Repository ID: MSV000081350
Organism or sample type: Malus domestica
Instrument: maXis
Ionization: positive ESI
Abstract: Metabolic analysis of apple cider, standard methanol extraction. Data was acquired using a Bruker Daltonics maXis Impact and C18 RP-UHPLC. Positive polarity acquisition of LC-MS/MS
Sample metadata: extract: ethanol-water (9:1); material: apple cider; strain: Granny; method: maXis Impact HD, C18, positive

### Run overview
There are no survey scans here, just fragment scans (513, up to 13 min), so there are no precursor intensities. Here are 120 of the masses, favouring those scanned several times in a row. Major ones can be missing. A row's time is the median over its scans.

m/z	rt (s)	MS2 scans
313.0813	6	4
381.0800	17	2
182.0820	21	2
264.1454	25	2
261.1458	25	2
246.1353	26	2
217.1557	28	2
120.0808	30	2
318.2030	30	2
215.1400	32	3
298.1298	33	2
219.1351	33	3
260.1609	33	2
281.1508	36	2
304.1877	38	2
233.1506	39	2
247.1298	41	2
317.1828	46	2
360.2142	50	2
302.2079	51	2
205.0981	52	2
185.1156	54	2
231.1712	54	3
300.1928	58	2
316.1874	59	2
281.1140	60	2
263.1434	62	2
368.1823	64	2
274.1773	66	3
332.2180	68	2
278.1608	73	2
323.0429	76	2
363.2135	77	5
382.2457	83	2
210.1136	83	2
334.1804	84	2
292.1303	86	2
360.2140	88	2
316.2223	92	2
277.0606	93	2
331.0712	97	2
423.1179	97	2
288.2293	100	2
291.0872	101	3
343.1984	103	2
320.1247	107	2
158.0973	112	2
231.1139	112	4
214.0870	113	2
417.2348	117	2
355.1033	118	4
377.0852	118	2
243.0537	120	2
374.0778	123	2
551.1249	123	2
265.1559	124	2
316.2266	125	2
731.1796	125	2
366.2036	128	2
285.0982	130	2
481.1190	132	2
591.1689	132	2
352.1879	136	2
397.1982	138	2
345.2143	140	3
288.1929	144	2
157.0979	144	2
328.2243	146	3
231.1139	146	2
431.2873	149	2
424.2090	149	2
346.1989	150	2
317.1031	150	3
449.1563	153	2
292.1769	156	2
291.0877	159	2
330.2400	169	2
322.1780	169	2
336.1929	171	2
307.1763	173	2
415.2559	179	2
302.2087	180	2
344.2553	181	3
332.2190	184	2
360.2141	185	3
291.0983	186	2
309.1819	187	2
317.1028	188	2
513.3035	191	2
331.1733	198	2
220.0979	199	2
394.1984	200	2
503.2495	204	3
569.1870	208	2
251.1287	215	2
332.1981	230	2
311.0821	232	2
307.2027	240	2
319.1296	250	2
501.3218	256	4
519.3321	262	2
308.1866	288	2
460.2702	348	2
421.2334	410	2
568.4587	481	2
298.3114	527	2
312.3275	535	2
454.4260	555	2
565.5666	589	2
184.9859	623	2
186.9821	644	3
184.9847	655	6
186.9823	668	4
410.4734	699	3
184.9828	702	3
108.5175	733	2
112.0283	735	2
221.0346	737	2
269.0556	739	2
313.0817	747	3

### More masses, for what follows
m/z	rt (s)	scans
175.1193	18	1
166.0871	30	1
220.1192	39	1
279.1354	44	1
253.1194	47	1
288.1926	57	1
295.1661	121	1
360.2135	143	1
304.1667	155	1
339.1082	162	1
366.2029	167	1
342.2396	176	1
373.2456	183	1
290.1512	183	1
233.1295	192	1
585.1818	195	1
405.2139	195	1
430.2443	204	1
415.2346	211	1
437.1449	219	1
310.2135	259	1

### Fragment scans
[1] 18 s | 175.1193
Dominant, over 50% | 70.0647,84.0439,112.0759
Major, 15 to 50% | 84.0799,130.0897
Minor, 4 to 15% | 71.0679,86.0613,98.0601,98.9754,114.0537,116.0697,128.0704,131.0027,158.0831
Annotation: [M+H]+ of C6H14N4O2, probably Arginine, NC(N)=NCCCC(N)C(=O)O. Estimated probability 0.72.
Possible structures for C6H14N4O2 [M+H]+ (probability): Arginine, NC(N)=NCCCC(N)C(=O)O: 0.72; none of these: 0.28
Peak formulas, by exact mass: m/z 98.0601 C5H8NO+; m/z 84.0799 C5H10N+; m/z 84.0439 C4H6NO+; m/z 70.0647 C4H8N+

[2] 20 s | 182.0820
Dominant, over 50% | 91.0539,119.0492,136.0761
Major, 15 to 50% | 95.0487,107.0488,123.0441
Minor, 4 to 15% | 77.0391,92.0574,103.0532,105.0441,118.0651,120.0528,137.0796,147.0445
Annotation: Neutral formula C9H11NO3 ([M+H]+); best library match Tyrosine, SMILES NC(Cc1ccc(O)cc1)C(=O)O.
Peak formulas, by exact mass: m/z 147.0445 C9H7O2+; m/z 136.0761 C8H10NO+ tyrosine immonium; m/z 123.0441 C7H7O2+; m/z 119.0492 C8H7O+; m/z 118.0651 C8H8N+; m/z 107.0488 C7H7O+ hydroxybenzyl; m/z 95.0487 C6H7O+ (*c1ccc(O)cc1); m/z 91.0539 C7H7+ benzyl/tropylium; m/z 77.0391 C6H5+ phenyl

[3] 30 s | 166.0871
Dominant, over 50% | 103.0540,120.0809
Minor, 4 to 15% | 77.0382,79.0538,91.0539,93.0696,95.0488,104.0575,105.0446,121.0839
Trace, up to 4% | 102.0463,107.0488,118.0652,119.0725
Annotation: Putatively Phenylalanine (C9H11NO2, [M+H]+): NC(Cc1ccccc1)C(=O)O.
Peak formulas, by exact mass: m/z 120.0809 C8H10N+ phenylalanine immonium; m/z 118.0652 C8H8N+; m/z 103.0540 C8H7+; m/z 95.0488 C6H7O+; m/z 93.0696 C7H9+ (*Cc1ccccc1); m/z 91.0539 C7H7+ benzyl/tropylium; m/z 79.0538 C6H7+ (*c1ccccc1)

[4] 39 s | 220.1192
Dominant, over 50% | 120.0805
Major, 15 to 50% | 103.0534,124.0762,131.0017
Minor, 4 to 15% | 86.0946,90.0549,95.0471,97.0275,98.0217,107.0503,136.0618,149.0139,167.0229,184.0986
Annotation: [M+H]+ of C9H17NO5; best candidate, uncertain: pantothenic acid, CC(C)(CO)C(O)C(=O)NCCC(=O)O. A better scan would help confirm this. Estimated probability 0.61.
Possible structures for C9H17NO5 [M+H]+ (probability): pantothenic acid, CC(C)(CO)C(O)C(=O)NCCC(=O)O: 0.61; 3-[(3,5-dihydroxy-3-methylpentanoyl)amino]propanoic acid, CC(O)(CCO)CC(=O)NCCC(=O)O: 0.08; 3-[(2,4-dihydroxy-4-methylpentanoyl)amino]propanoic acid, CC(C)(O)CC(O)C(=O)NCCC(=O)O: 0.04; 3-[(2,5-dihydroxy-4-methylpentanoyl)amino]propanoic acid, CC(CO)CC(O)C(=O)NCCC(=O)O: 0.04; none of these: 0.23
Peak formulas, by exact mass: m/z 124.0762 C7H10NO+; m/z 120.0805 C8H10N+; m/z 103.0534 C8H7+; m/z 97.0275 C5H5O2+; m/z 90.0549 C3H8NO2+

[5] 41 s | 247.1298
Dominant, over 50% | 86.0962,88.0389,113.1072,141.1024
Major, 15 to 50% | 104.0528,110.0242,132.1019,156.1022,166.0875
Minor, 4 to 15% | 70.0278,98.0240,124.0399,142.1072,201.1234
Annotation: Level 3: C10H18N2O5 | [M+H]+ | aspartylleucine or isomer | CC(C)CC(NC(=O)C(N)CC(=O)O)C(=O)O.
Peak formulas, by exact mass: m/z 201.1234 C9H17N2O3+; m/z 156.1022 C8H14NO2+; m/z 141.1024 C7H13N2O+; m/z 132.1019 C6H14NO2+; m/z 124.0399 C6H6NO2+; m/z 113.1072 C6H13N2+; m/z 110.0242 C5H4NO2+; m/z 98.0240 C4H4NO2+; m/z 88.0389 C3H6NO2+; m/z 86.0962 C5H12N+

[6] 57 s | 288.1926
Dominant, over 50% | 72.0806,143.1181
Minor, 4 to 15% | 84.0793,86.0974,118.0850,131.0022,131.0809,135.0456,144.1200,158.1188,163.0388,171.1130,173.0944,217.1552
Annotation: Tentatively Ala-Val-Val, CC(N)C(=O)NC(C(=O)NC(C(=O)O)C(C)C)C(C)C or a related isomer (C13H25N3O4, [M+H]+). Estimated probability 0.60.
Peak formulas, by exact mass: m/z 217.1552 C10H21N2O3+; m/z 171.1130 C8H15N2O2+; m/z 143.1181 C7H15N2O+; m/z 131.0809 C5H11N2O2+; m/z 86.0974 C5H12N+; m/z 72.0806 C4H10N+

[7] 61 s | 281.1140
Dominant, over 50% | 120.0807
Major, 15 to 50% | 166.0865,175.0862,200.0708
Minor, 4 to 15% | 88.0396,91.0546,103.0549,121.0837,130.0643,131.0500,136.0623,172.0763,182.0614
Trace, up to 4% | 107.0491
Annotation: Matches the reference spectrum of Asp-Phe. Formula C13H16N2O5, ion [M+H]+, structure NC(CC(=O)O)C(O)=NC(Cc1ccccc1)C(=O)O.
Peak formulas, by exact mass: m/z 200.0708 C12H10NO2+; m/z 175.0862 C10H11N2O+; m/z 172.0763 C11H10NO+; m/z 166.0865 C9H12NO2+; m/z 131.0500 C9H7O+; m/z 130.0643 C9H8N+; m/z 120.0807 C8H10N+ phenylalanine immonium; m/z 107.0491 C7H7O+; m/z 103.0549 C8H7+; m/z 91.0546 C7H7+ benzyl/tropylium; m/z 88.0396 C3H6NO2+

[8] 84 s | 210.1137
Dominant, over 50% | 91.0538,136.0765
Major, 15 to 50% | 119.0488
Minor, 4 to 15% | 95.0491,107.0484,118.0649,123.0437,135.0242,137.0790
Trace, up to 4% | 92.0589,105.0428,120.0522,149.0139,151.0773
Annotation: [M+H]+ of C11H15NO3: Tyrosine ethyl ester, CCOC(=O)C(N)Cc1ccc(O)cc1. Estimated probability 0.93.
Possible structures for C11H15NO3 [M+H]+ (probability): Tyrosine ethyl ester, CCOC(=O)C(N)Cc1ccc(O)cc1: 0.93; none of these: 0.07
Peak formulas, by exact mass: m/z 136.0765 C8H10NO+ tyrosine immonium; m/z 123.0437 C7H7O2+; m/z 119.0488 C8H7O+; m/z 118.0649 C8H8N+; m/z 107.0484 C7H7O+ hydroxybenzyl; m/z 95.0491 C6H7O+ (*c1ccc(O)cc1); m/z 91.0538 C7H7+ benzyl/tropylium

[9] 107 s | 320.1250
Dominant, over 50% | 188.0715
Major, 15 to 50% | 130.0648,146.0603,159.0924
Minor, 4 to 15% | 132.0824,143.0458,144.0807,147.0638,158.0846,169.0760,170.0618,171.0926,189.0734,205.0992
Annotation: Tentatively aspartyltryptophan, NC(CC(=O)O)C(=O)NC(Cc1c[nH]c2ccccc12)C(=O)O or a related isomer (C15H17N3O5, [M+H]+). Estimated probability 0.62.
Peak formulas, by exact mass: m/z 188.0715 C11H10NO2+; m/z 171.0926 C11H11N2+; m/z 169.0760 C11H9N2+; m/z 159.0924 C10H11N2+; m/z 146.0603 C9H8NO+; m/z 144.0807 C10H10N+; m/z 143.0458 C5H7N2O3+; m/z 130.0648 C9H8N+

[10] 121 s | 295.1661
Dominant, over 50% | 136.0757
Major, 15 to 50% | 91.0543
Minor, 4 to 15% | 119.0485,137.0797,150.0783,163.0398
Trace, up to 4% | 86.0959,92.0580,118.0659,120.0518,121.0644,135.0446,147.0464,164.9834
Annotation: [M+H]+ of C15H22N2O4: H-Tyr-Leu-OH, CC(C)CC(NC(=O)C(N)Cc1ccc(O)cc1)C(=O)O, or an isomer much like it. Estimated probability 0.95.
Possible structures for C15H22N2O4 [M+H]+ (probability): H-Tyr-Leu-OH, CC(C)CC(NC(=O)C(N)Cc1ccc(O)cc1)C(=O)O: 0.28; H-Tyr-Ile-OH, CCC(C)C(NC(=O)C(N)Cc1ccc(O)cc1)C(=O)O: 0.09; none of these: 0.63
Peak formulas, by exact mass: m/z 163.0398 C9H7O3+; m/z 136.0757 C8H10NO+; m/z 119.0485 C8H7O+; m/z 91.0543 C7H7+

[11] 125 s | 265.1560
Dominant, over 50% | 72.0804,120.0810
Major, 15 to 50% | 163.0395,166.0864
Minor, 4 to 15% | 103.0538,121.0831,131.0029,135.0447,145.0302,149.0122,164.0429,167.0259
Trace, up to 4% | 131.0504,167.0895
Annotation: [M+H]+ of C14H20N2O3. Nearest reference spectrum Valylphenylalanine, CC(C)C(N)C(=O)NC(Cc1ccccc1)C(=O)O; the fit is partial, so an isomer is as likely.
Peak formulas, by exact mass: m/z 166.0864 C9H12NO2+; m/z 120.0810 C8H10N+; m/z 103.0538 C8H7+; m/z 72.0804 C4H10N+

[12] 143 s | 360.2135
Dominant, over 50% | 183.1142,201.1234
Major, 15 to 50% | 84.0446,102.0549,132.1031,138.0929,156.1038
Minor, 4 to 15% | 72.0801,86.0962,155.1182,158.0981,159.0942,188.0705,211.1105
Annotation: Tentatively Glu-Val-Leu, CC(C)CC(NC(=O)C(NC(=O)C(N)CCC(=O)O)C(C)C)C(=O)O or a related isomer (C16H29N3O6, [M+H]+). Estimated probability 0.51.
Possible structures for C16H29N3O6 [M+H]+ (probability): Glu-Val-Leu, CC(C)CC(NC(=O)C(NC(=O)C(N)CCC(=O)O)C(C)C)C(=O)O: 0.32; Glu-Val-Ile, CCC(C)C(NC(=O)C(NC(=O)C(N)CCC(=O)O)C(C)C)C(=O)O: 0.11; none of these: 0.57
Peak formulas, by exact mass: m/z 201.1234 C9H17N2O3+; m/z 188.0705 C11H10NO2+; m/z 155.1182 C8H15N2O+; m/z 102.0549 C4H8NO2+; m/z 86.0962 C5H12N+; m/z 84.0446 C4H6NO+; m/z 72.0801 C4H10N+

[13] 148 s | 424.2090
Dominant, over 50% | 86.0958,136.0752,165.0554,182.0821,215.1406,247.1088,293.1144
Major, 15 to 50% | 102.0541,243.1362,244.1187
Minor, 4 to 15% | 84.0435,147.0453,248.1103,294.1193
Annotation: Tentatively Ile-Glu-Tyr, CCC(C)C(N)C(=O)NC(CCC(=O)O)C(=O)NC(Cc1ccc(O)cc1)C(=O)O or a related isomer (C20H29N3O7, [M+H]+). Estimated probability 0.52.
Possible structures for C20H29N3O7 [M+H]+ (probability): Ile-Glu-Tyr, CCC(C)C(N)C(=O)NC(CCC(=O)O)C(=O)NC(Cc1ccc(O)cc1)C(=O)O: 0.19; Leu-Glu-Tyr, CC(C)CC(N)C(=O)NC(CCC(=O)O)C(=O)NC(Cc1ccc(O)cc1)C(=O)O: 0.06; none of these: 0.75
Peak formulas, by exact mass: m/z 293.1144 C14H17N2O5+; m/z 247.1088 C13H15N2O3+; m/z 244.1187 C11H18NO5+; m/z 243.1362 C14H17N3O+•; m/z 182.0821 C9H12NO3+; m/z 165.0554 C9H9O3+; m/z 136.0752 C8H10NO+; m/z 102.0541 C4H8NO2+; m/z 86.0958 C5H12N+; m/z 84.0435 C4H6NO+

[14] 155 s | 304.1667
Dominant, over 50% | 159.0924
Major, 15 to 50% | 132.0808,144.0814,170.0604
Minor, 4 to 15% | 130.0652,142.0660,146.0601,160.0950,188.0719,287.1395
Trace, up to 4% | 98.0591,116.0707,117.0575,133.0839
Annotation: Likely tryptophylvaline, CC(C)C(NC(=O)C(N)Cc1c[nH]c2ccccc12)C(=O)O or a close isomer (C16H21N3O3, [M+H]+). Estimated probability 0.72.
Peak formulas, by exact mass: m/z 287.1395 C16H19N2O3+; m/z 170.0604 C11H8NO+; m/z 159.0924 C10H11N2+; m/z 146.0601 C9H8NO+; m/z 144.0814 C10H10N+; m/z 142.0660 C10H8N+; m/z 132.0808 C9H10N+; m/z 130.0652 C9H8N+

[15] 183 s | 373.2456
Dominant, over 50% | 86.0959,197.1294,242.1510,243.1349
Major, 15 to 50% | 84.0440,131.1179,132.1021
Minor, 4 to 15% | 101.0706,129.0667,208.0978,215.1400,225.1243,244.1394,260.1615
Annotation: Tentatively Gln-Leu-Ile, CCC(C)C(NC(=O)C(CC(C)C)NC(=O)C(N)CCC(N)=O)C(=O)O or a related isomer (C17H32N4O5, [M+H]+). Estimated probability 0.51.
Peak formulas, by exact mass: m/z 260.1615 C11H22N3O4+; m/z 243.1349 C11H19N2O4+; m/z 242.1510 C11H20N3O3+; m/z 225.1243 C11H17N2O3+; m/z 215.1400 C10H19N2O3+; m/z 197.1294 C10H17N2O2+; m/z 132.1021 C6H14NO2+; m/z 131.1179 C6H15N2O+; m/z 129.0667 C5H9N2O2+; m/z 101.0706 C4H9N2O+; m/z 86.0959 C5H12N+; m/z 84.0440 C4H6NO+

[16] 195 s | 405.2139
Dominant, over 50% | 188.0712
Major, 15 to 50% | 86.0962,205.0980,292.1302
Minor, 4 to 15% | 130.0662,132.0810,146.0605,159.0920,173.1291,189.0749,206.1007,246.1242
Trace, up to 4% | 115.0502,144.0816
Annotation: Tentatively CCC(C)C(N)C(=O)NC(CO)C(=O)NC(Cc1c[nH]c2ccccc12)C(=O)O or a related isomer (C20H28N4O5, [M+H]+). Estimated probability 0.53.
Possible structures for C20H28N4O5 [M+H]+ (probability): CCC(C)C(N)C(=O)NC(CO)C(=O)NC(Cc1c[nH]c2ccccc12)C(=O)O: 0.07; CC(C)CC(N)C(=O)NC(CO)C(=O)NC(Cc1c[nH]c2ccccc12)C(=O)O: 0.05; none of these: 0.88
Peak formulas, by exact mass: m/z 292.1302 C14H18N3O4+; m/z 246.1242 C13H16N3O2+; m/z 205.0980 C11H13N2O2+; m/z 188.0712 C11H10NO2+; m/z 173.1291 C8H17N2O2+; m/z 159.0920 C10H11N2+; m/z 146.0605 C9H8NO+; m/z 132.0810 C9H10N+; m/z 130.0662 C9H8N+; m/z 86.0962 C5H12N+

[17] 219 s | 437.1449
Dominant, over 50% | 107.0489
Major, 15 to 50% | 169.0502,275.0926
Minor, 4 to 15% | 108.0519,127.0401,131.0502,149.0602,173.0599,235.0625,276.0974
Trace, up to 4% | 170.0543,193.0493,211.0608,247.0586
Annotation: [M+H]+ of Phloridzin (C21H24O10); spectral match. C1(O)C(Oc2cc(O)cc(O)c2C(=O)CCc2ccc(O)cc2)OC(CO)C(O)C1O Isomers are not excluded.
Peak formulas, by exact mass: m/z 275.0926 C15H15O5+; m/z 211.0608 C10H11O5+; m/z 193.0493 C10H9O4+; m/z 173.0599 C11H9O2+; m/z 169.0502 C8H9O4+; m/z 149.0602 C9H9O2+; m/z 131.0502 C9H7O+; m/z 127.0401 C6H7O3+; m/z 107.0489 C7H7O+

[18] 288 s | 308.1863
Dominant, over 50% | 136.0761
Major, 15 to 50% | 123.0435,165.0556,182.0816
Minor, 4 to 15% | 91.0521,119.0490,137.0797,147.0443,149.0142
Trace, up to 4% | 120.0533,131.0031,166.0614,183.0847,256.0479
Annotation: [M+H]+ of Tyr-C8:0 (C17H25NO4); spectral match. CCCCCCCC(=O)NC(Cc1ccc(O)cc1)C(=O)O.
Peak formulas, by exact mass: m/z 182.0816 C9H12NO3+ (*NC(Cc1ccc(O)cc1)C(=O)O); m/z 165.0556 C9H9O3+ (*C(Cc1ccc(O)cc1)C(=O)O); m/z 147.0443 C9H7O2+; m/z 136.0761 C8H10NO+ tyrosine immonium; m/z 123.0435 C7H7O2+; m/z 119.0490 C8H7O+

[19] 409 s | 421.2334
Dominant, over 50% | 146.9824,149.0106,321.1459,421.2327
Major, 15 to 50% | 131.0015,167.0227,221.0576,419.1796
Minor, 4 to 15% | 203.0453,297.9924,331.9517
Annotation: [M+Na]+ of C18H39O7P, probably Tri(butoxyethyl)phosphate, CCCCOCCOP(=O)(OCCOCCCC)OCCOCCCC. Estimated probability 0.90.
Possible structures for C18H39O7P [M+Na]+ (probability): Tri(butoxyethyl)phosphate, CCCCOCCOP(=O)(OCCOCCCC)OCCOCCCC: 0.90; none of these: 0.10
Peak formulas, by exact mass: m/z 421.2327 precursor; m/z 203.0453 C6H13NaO4P+; m/z 146.9824 C2H5NaO4P+

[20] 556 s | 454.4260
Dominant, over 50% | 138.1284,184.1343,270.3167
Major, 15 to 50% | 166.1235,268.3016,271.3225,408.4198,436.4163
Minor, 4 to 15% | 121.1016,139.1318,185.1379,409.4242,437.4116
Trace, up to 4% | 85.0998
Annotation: Tentatively 10-(octadecylamino)-10-oxodecanoic acid, CCCCCCCCCCCCCCCCCCNC(=O)CCCCCCCCC(=O)O or a related isomer (C28H55NO3, [M+H]+). Estimated probability 0.69.
Peak formulas, by exact mass: m/z 436.4163 C28H54NO2+; m/z 408.4198 C27H54NO+; m/z 270.3167 C18H40N+; m/z 184.1343 C10H18NO2+; m/z 166.1235 C10H16NO+; m/z 138.1284 C9H16N+; m/z 121.1016 C9H13+

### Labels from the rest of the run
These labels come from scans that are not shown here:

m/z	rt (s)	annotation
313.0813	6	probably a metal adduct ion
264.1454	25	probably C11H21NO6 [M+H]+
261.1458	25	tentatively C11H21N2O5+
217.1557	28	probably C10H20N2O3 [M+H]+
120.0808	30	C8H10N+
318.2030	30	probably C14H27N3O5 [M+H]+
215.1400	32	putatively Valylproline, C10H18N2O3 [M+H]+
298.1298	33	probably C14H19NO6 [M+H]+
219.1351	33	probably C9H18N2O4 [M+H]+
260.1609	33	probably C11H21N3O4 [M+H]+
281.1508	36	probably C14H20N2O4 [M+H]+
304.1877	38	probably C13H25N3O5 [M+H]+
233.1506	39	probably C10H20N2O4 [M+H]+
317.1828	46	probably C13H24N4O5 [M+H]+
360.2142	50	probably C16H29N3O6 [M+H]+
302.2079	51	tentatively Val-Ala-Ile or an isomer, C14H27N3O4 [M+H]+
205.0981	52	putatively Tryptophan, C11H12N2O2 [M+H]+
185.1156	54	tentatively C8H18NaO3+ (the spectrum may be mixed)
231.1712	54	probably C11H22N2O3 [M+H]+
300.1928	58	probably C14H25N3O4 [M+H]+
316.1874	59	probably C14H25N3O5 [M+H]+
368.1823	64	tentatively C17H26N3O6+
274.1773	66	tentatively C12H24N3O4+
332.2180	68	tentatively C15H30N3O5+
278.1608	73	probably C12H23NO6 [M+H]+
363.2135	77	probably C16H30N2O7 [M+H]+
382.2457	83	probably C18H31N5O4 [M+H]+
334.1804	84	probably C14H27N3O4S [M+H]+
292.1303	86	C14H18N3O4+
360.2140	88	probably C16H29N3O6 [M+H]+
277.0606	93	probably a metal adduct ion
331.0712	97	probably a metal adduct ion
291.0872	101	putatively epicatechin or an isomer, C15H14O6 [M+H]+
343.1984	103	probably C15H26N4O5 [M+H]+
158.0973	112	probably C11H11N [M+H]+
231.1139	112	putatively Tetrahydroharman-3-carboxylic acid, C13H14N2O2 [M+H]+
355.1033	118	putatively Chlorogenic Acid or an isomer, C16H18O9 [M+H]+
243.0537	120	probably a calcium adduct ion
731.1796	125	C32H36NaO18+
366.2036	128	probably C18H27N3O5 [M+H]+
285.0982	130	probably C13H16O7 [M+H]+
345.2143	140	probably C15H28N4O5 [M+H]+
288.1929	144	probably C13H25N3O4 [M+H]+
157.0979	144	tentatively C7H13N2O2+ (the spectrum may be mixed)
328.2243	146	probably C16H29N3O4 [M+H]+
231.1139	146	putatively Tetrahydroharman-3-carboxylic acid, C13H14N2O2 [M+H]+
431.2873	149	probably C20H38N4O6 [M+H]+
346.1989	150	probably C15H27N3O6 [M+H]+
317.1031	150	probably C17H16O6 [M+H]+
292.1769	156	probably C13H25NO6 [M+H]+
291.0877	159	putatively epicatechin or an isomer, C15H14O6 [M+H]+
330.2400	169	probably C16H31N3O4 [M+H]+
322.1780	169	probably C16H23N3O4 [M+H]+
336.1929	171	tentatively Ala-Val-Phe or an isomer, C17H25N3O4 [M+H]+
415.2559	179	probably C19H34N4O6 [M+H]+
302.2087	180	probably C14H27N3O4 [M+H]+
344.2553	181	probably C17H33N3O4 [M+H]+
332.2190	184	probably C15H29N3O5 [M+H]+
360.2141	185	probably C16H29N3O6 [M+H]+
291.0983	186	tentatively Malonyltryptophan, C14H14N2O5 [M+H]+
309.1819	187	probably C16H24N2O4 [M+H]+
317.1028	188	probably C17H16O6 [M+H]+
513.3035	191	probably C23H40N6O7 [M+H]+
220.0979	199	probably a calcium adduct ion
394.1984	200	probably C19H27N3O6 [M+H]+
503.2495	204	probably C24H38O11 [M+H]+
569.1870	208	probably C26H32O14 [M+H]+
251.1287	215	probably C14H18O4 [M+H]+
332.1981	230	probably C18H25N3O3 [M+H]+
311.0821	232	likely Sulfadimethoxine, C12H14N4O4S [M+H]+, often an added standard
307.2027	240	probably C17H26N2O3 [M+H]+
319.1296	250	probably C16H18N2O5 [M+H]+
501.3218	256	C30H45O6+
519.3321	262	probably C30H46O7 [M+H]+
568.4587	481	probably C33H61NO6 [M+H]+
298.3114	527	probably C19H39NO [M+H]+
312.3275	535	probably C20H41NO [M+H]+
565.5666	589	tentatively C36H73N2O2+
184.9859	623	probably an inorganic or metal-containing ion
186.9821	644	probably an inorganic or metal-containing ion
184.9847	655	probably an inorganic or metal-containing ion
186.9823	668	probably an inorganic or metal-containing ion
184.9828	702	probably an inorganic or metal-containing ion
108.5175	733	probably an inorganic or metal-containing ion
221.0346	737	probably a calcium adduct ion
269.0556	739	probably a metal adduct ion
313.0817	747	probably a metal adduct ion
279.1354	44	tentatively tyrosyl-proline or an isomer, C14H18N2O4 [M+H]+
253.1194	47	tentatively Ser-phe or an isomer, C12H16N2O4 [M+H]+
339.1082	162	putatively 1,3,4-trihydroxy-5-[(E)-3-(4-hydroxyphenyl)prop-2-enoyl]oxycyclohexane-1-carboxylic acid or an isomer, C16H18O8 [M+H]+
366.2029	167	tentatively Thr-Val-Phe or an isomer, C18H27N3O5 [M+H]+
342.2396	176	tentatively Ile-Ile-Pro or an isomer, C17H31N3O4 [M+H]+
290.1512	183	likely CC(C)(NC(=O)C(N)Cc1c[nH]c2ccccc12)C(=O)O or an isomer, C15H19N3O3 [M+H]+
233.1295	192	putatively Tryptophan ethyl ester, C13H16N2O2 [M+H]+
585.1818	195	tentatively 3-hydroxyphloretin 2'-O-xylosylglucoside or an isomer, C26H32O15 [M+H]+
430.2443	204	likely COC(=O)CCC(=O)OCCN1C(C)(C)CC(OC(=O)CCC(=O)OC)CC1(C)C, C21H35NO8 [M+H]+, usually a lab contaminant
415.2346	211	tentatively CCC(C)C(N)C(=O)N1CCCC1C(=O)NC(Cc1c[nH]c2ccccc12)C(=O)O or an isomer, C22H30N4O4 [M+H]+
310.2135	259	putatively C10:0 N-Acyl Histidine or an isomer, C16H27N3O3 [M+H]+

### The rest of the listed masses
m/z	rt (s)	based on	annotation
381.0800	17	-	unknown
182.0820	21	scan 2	putatively Tyrosine, C9H11NO3 [M+H]+
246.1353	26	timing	probably [M+H-H2O]+ of the molecule that gives 264.1454 (C11H21NO6)
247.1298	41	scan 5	tentatively aspartylleucine or an isomer, C10H18N2O5 [M+H]+
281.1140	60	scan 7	putatively Asp-Phe, C13H16N2O5 [M+H]+
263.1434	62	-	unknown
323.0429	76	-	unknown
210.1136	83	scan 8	Tyrosine ethyl ester, C11H15NO3 [M+H]+
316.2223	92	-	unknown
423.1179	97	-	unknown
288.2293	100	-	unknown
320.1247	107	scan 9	tentatively aspartyltryptophan or an isomer, C15H17N3O5 [M+H]+
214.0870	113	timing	probably [M+H-NH3]+ of the molecule that gives 231.1139 (putatively Tetrahydroharman-3-carboxylic acid)
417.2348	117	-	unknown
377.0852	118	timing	probably [M+Na]+ of the molecule that gives 355.1033 (putatively Chlorogenic Acid or an isomer)
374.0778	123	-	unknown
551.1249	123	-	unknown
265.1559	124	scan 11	tentatively Valylphenylalanine or an isomer, C14H20N2O3 [M+H]+
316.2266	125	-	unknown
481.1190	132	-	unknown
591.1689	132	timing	probably [2M+Na]+ of the molecule that gives 285.0982 (C13H16O7)
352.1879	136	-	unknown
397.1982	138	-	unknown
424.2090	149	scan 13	tentatively Ile-Glu-Tyr or an isomer, C20H29N3O7 [M+H]+
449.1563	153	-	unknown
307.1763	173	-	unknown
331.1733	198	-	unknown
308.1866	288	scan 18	putatively Tyr-C8:0, C17H25NO4 [M+H]+
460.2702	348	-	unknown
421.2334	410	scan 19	likely Tri(butoxyethyl)phosphate, C18H39O7P [M+Na]+, usually a lab contaminant
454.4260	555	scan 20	tentatively 10-(octadecylamino)-10-oxodecanoic acid or an isomer, C28H55NO3 [M+H]+, usually a lab contaminant
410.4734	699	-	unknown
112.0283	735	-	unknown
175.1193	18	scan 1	likely Arginine, C6H14N4O2 [M+H]+
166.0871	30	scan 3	putatively Phenylalanine, C9H11NO2 [M+H]+
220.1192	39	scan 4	tentatively pantothenic acid, C9H17NO5 [M+H]+
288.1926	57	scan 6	tentatively Ala-Val-Val or an isomer, C13H25N3O4 [M+H]+
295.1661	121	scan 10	H-Tyr-Leu-OH or an isomer, C15H22N2O4 [M+H]+
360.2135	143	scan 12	tentatively Glu-Val-Leu or an isomer, C16H29N3O6 [M+H]+
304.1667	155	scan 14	likely tryptophylvaline or an isomer, C16H21N3O3 [M+H]+
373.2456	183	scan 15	tentatively Gln-Leu-Ile or an isomer, C17H32N4O5 [M+H]+
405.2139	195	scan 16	tentatively CCC(C)C(N)C(=O)NC(CO)C(=O)NC(Cc1c[nH]c2ccccc12)C(=O)O or an isomer, C20H28N4O5 [M+H]+
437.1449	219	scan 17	putatively Phloridzin or an isomer, C21H24O10 [M+H]+

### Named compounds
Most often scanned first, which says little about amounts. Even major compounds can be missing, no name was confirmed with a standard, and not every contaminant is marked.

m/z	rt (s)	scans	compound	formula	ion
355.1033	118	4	putatively Chlorogenic Acid or an isomer	C16H18O9	[M+H]+
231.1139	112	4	putatively Tetrahydroharman-3-carboxylic acid	C13H14N2O2	[M+H]+
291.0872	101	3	putatively epicatechin or an isomer	C15H14O6	[M+H]+
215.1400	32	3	putatively Valylproline	C10H18N2O3	[M+H]+
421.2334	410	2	likely Tri(butoxyethyl)phosphate, usually a lab contaminant	C18H39O7P	[M+Na]+
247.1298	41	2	tentatively aspartylleucine or an isomer	C10H18N2O5	[M+H]+
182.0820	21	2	putatively Tyrosine	C9H11NO3	[M+H]+
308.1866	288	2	putatively Tyr-C8:0	C17H25NO4	[M+H]+
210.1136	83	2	Tyrosine ethyl ester	C11H15NO3	[M+H]+
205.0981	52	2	putatively Tryptophan	C11H12N2O2	[M+H]+
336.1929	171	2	tentatively Ala-Val-Phe or an isomer	C17H25N3O4	[M+H]+
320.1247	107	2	tentatively aspartyltryptophan or an isomer	C15H17N3O5	[M+H]+
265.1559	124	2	tentatively Valylphenylalanine or an isomer	C14H20N2O3	[M+H]+
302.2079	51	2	tentatively Val-Ala-Ile or an isomer	C14H27N3O4	[M+H]+
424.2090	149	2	tentatively Ile-Glu-Tyr or an isomer	C20H29N3O7	[M+H]+
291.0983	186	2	tentatively Malonyltryptophan	C14H14N2O5	[M+H]+
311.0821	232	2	likely Sulfadimethoxine, often an added standard	C12H14N4O4S	[M+H]+
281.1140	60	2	putatively Asp-Phe	C13H16N2O5	[M+H]+
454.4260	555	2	tentatively 10-(octadecylamino)-10-oxodecanoic acid or an isomer, usually a lab contaminant	C28H55NO3	[M+H]+
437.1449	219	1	putatively Phloridzin or an isomer	C21H24O10	[M+H]+
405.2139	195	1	tentatively CCC(C)C(N)C(=O)NC(CO)C(=O)NC(Cc1c[nH]c2ccccc12)C(=O)O or an isomer	C20H28N4O5	[M+H]+
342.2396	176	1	tentatively Ile-Ile-Pro or an isomer	C17H31N3O4	[M+H]+
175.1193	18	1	likely Arginine	C6H14N4O2	[M+H]+
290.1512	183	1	likely CC(C)(NC(=O)C(N)Cc1c[nH]c2ccccc12)C(=O)O or an isomer	C15H19N3O3	[M+H]+
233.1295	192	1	putatively Tryptophan ethyl ester	C13H16N2O2	[M+H]+
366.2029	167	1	tentatively Thr-Val-Phe or an isomer	C18H27N3O5	[M+H]+
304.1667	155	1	likely tryptophylvaline or an isomer	C16H21N3O3	[M+H]+
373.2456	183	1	tentatively Gln-Leu-Ile or an isomer	C17H32N4O5	[M+H]+
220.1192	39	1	tentatively pantothenic acid	C9H17NO5	[M+H]+
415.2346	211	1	tentatively CCC(C)C(N)C(=O)N1CCCC1C(=O)NC(Cc1c[nH]c2ccccc12)C(=O)O or an isomer	C22H30N4O4	[M+H]+
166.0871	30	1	putatively Phenylalanine	C9H11NO2	[M+H]+
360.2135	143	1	tentatively Glu-Val-Leu or an isomer	C16H29N3O6	[M+H]+
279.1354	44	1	tentatively tyrosyl-proline or an isomer	C14H18N2O4	[M+H]+
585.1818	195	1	tentatively 3-hydroxyphloretin 2'-O-xylosylglucoside or an isomer	C26H32O15	[M+H]+
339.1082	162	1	putatively 1,3,4-trihydroxy-5-[(E)-3-(4-hydroxyphenyl)prop-2-enoyl]oxycyclohexane-1-carboxylic acid or an isomer	C16H18O8	[M+H]+
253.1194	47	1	tentatively Ser-phe or an isomer	C12H16N2O4	[M+H]+
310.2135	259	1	putatively C10:0 N-Acyl Histidine or an isomer	C16H27N3O3	[M+H]+
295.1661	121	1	H-Tyr-Leu-OH or an isomer	C15H22N2O4	[M+H]+
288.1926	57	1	tentatively Ala-Val-Val or an isomer	C13H25N3O4	[M+H]+
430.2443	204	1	likely COC(=O)CCC(=O)OCCN1C(C)(C)CC(OC(=O)CCC(=O)OC)CC1(C)C, usually a lab contaminant	C21H35NO8	[M+H]+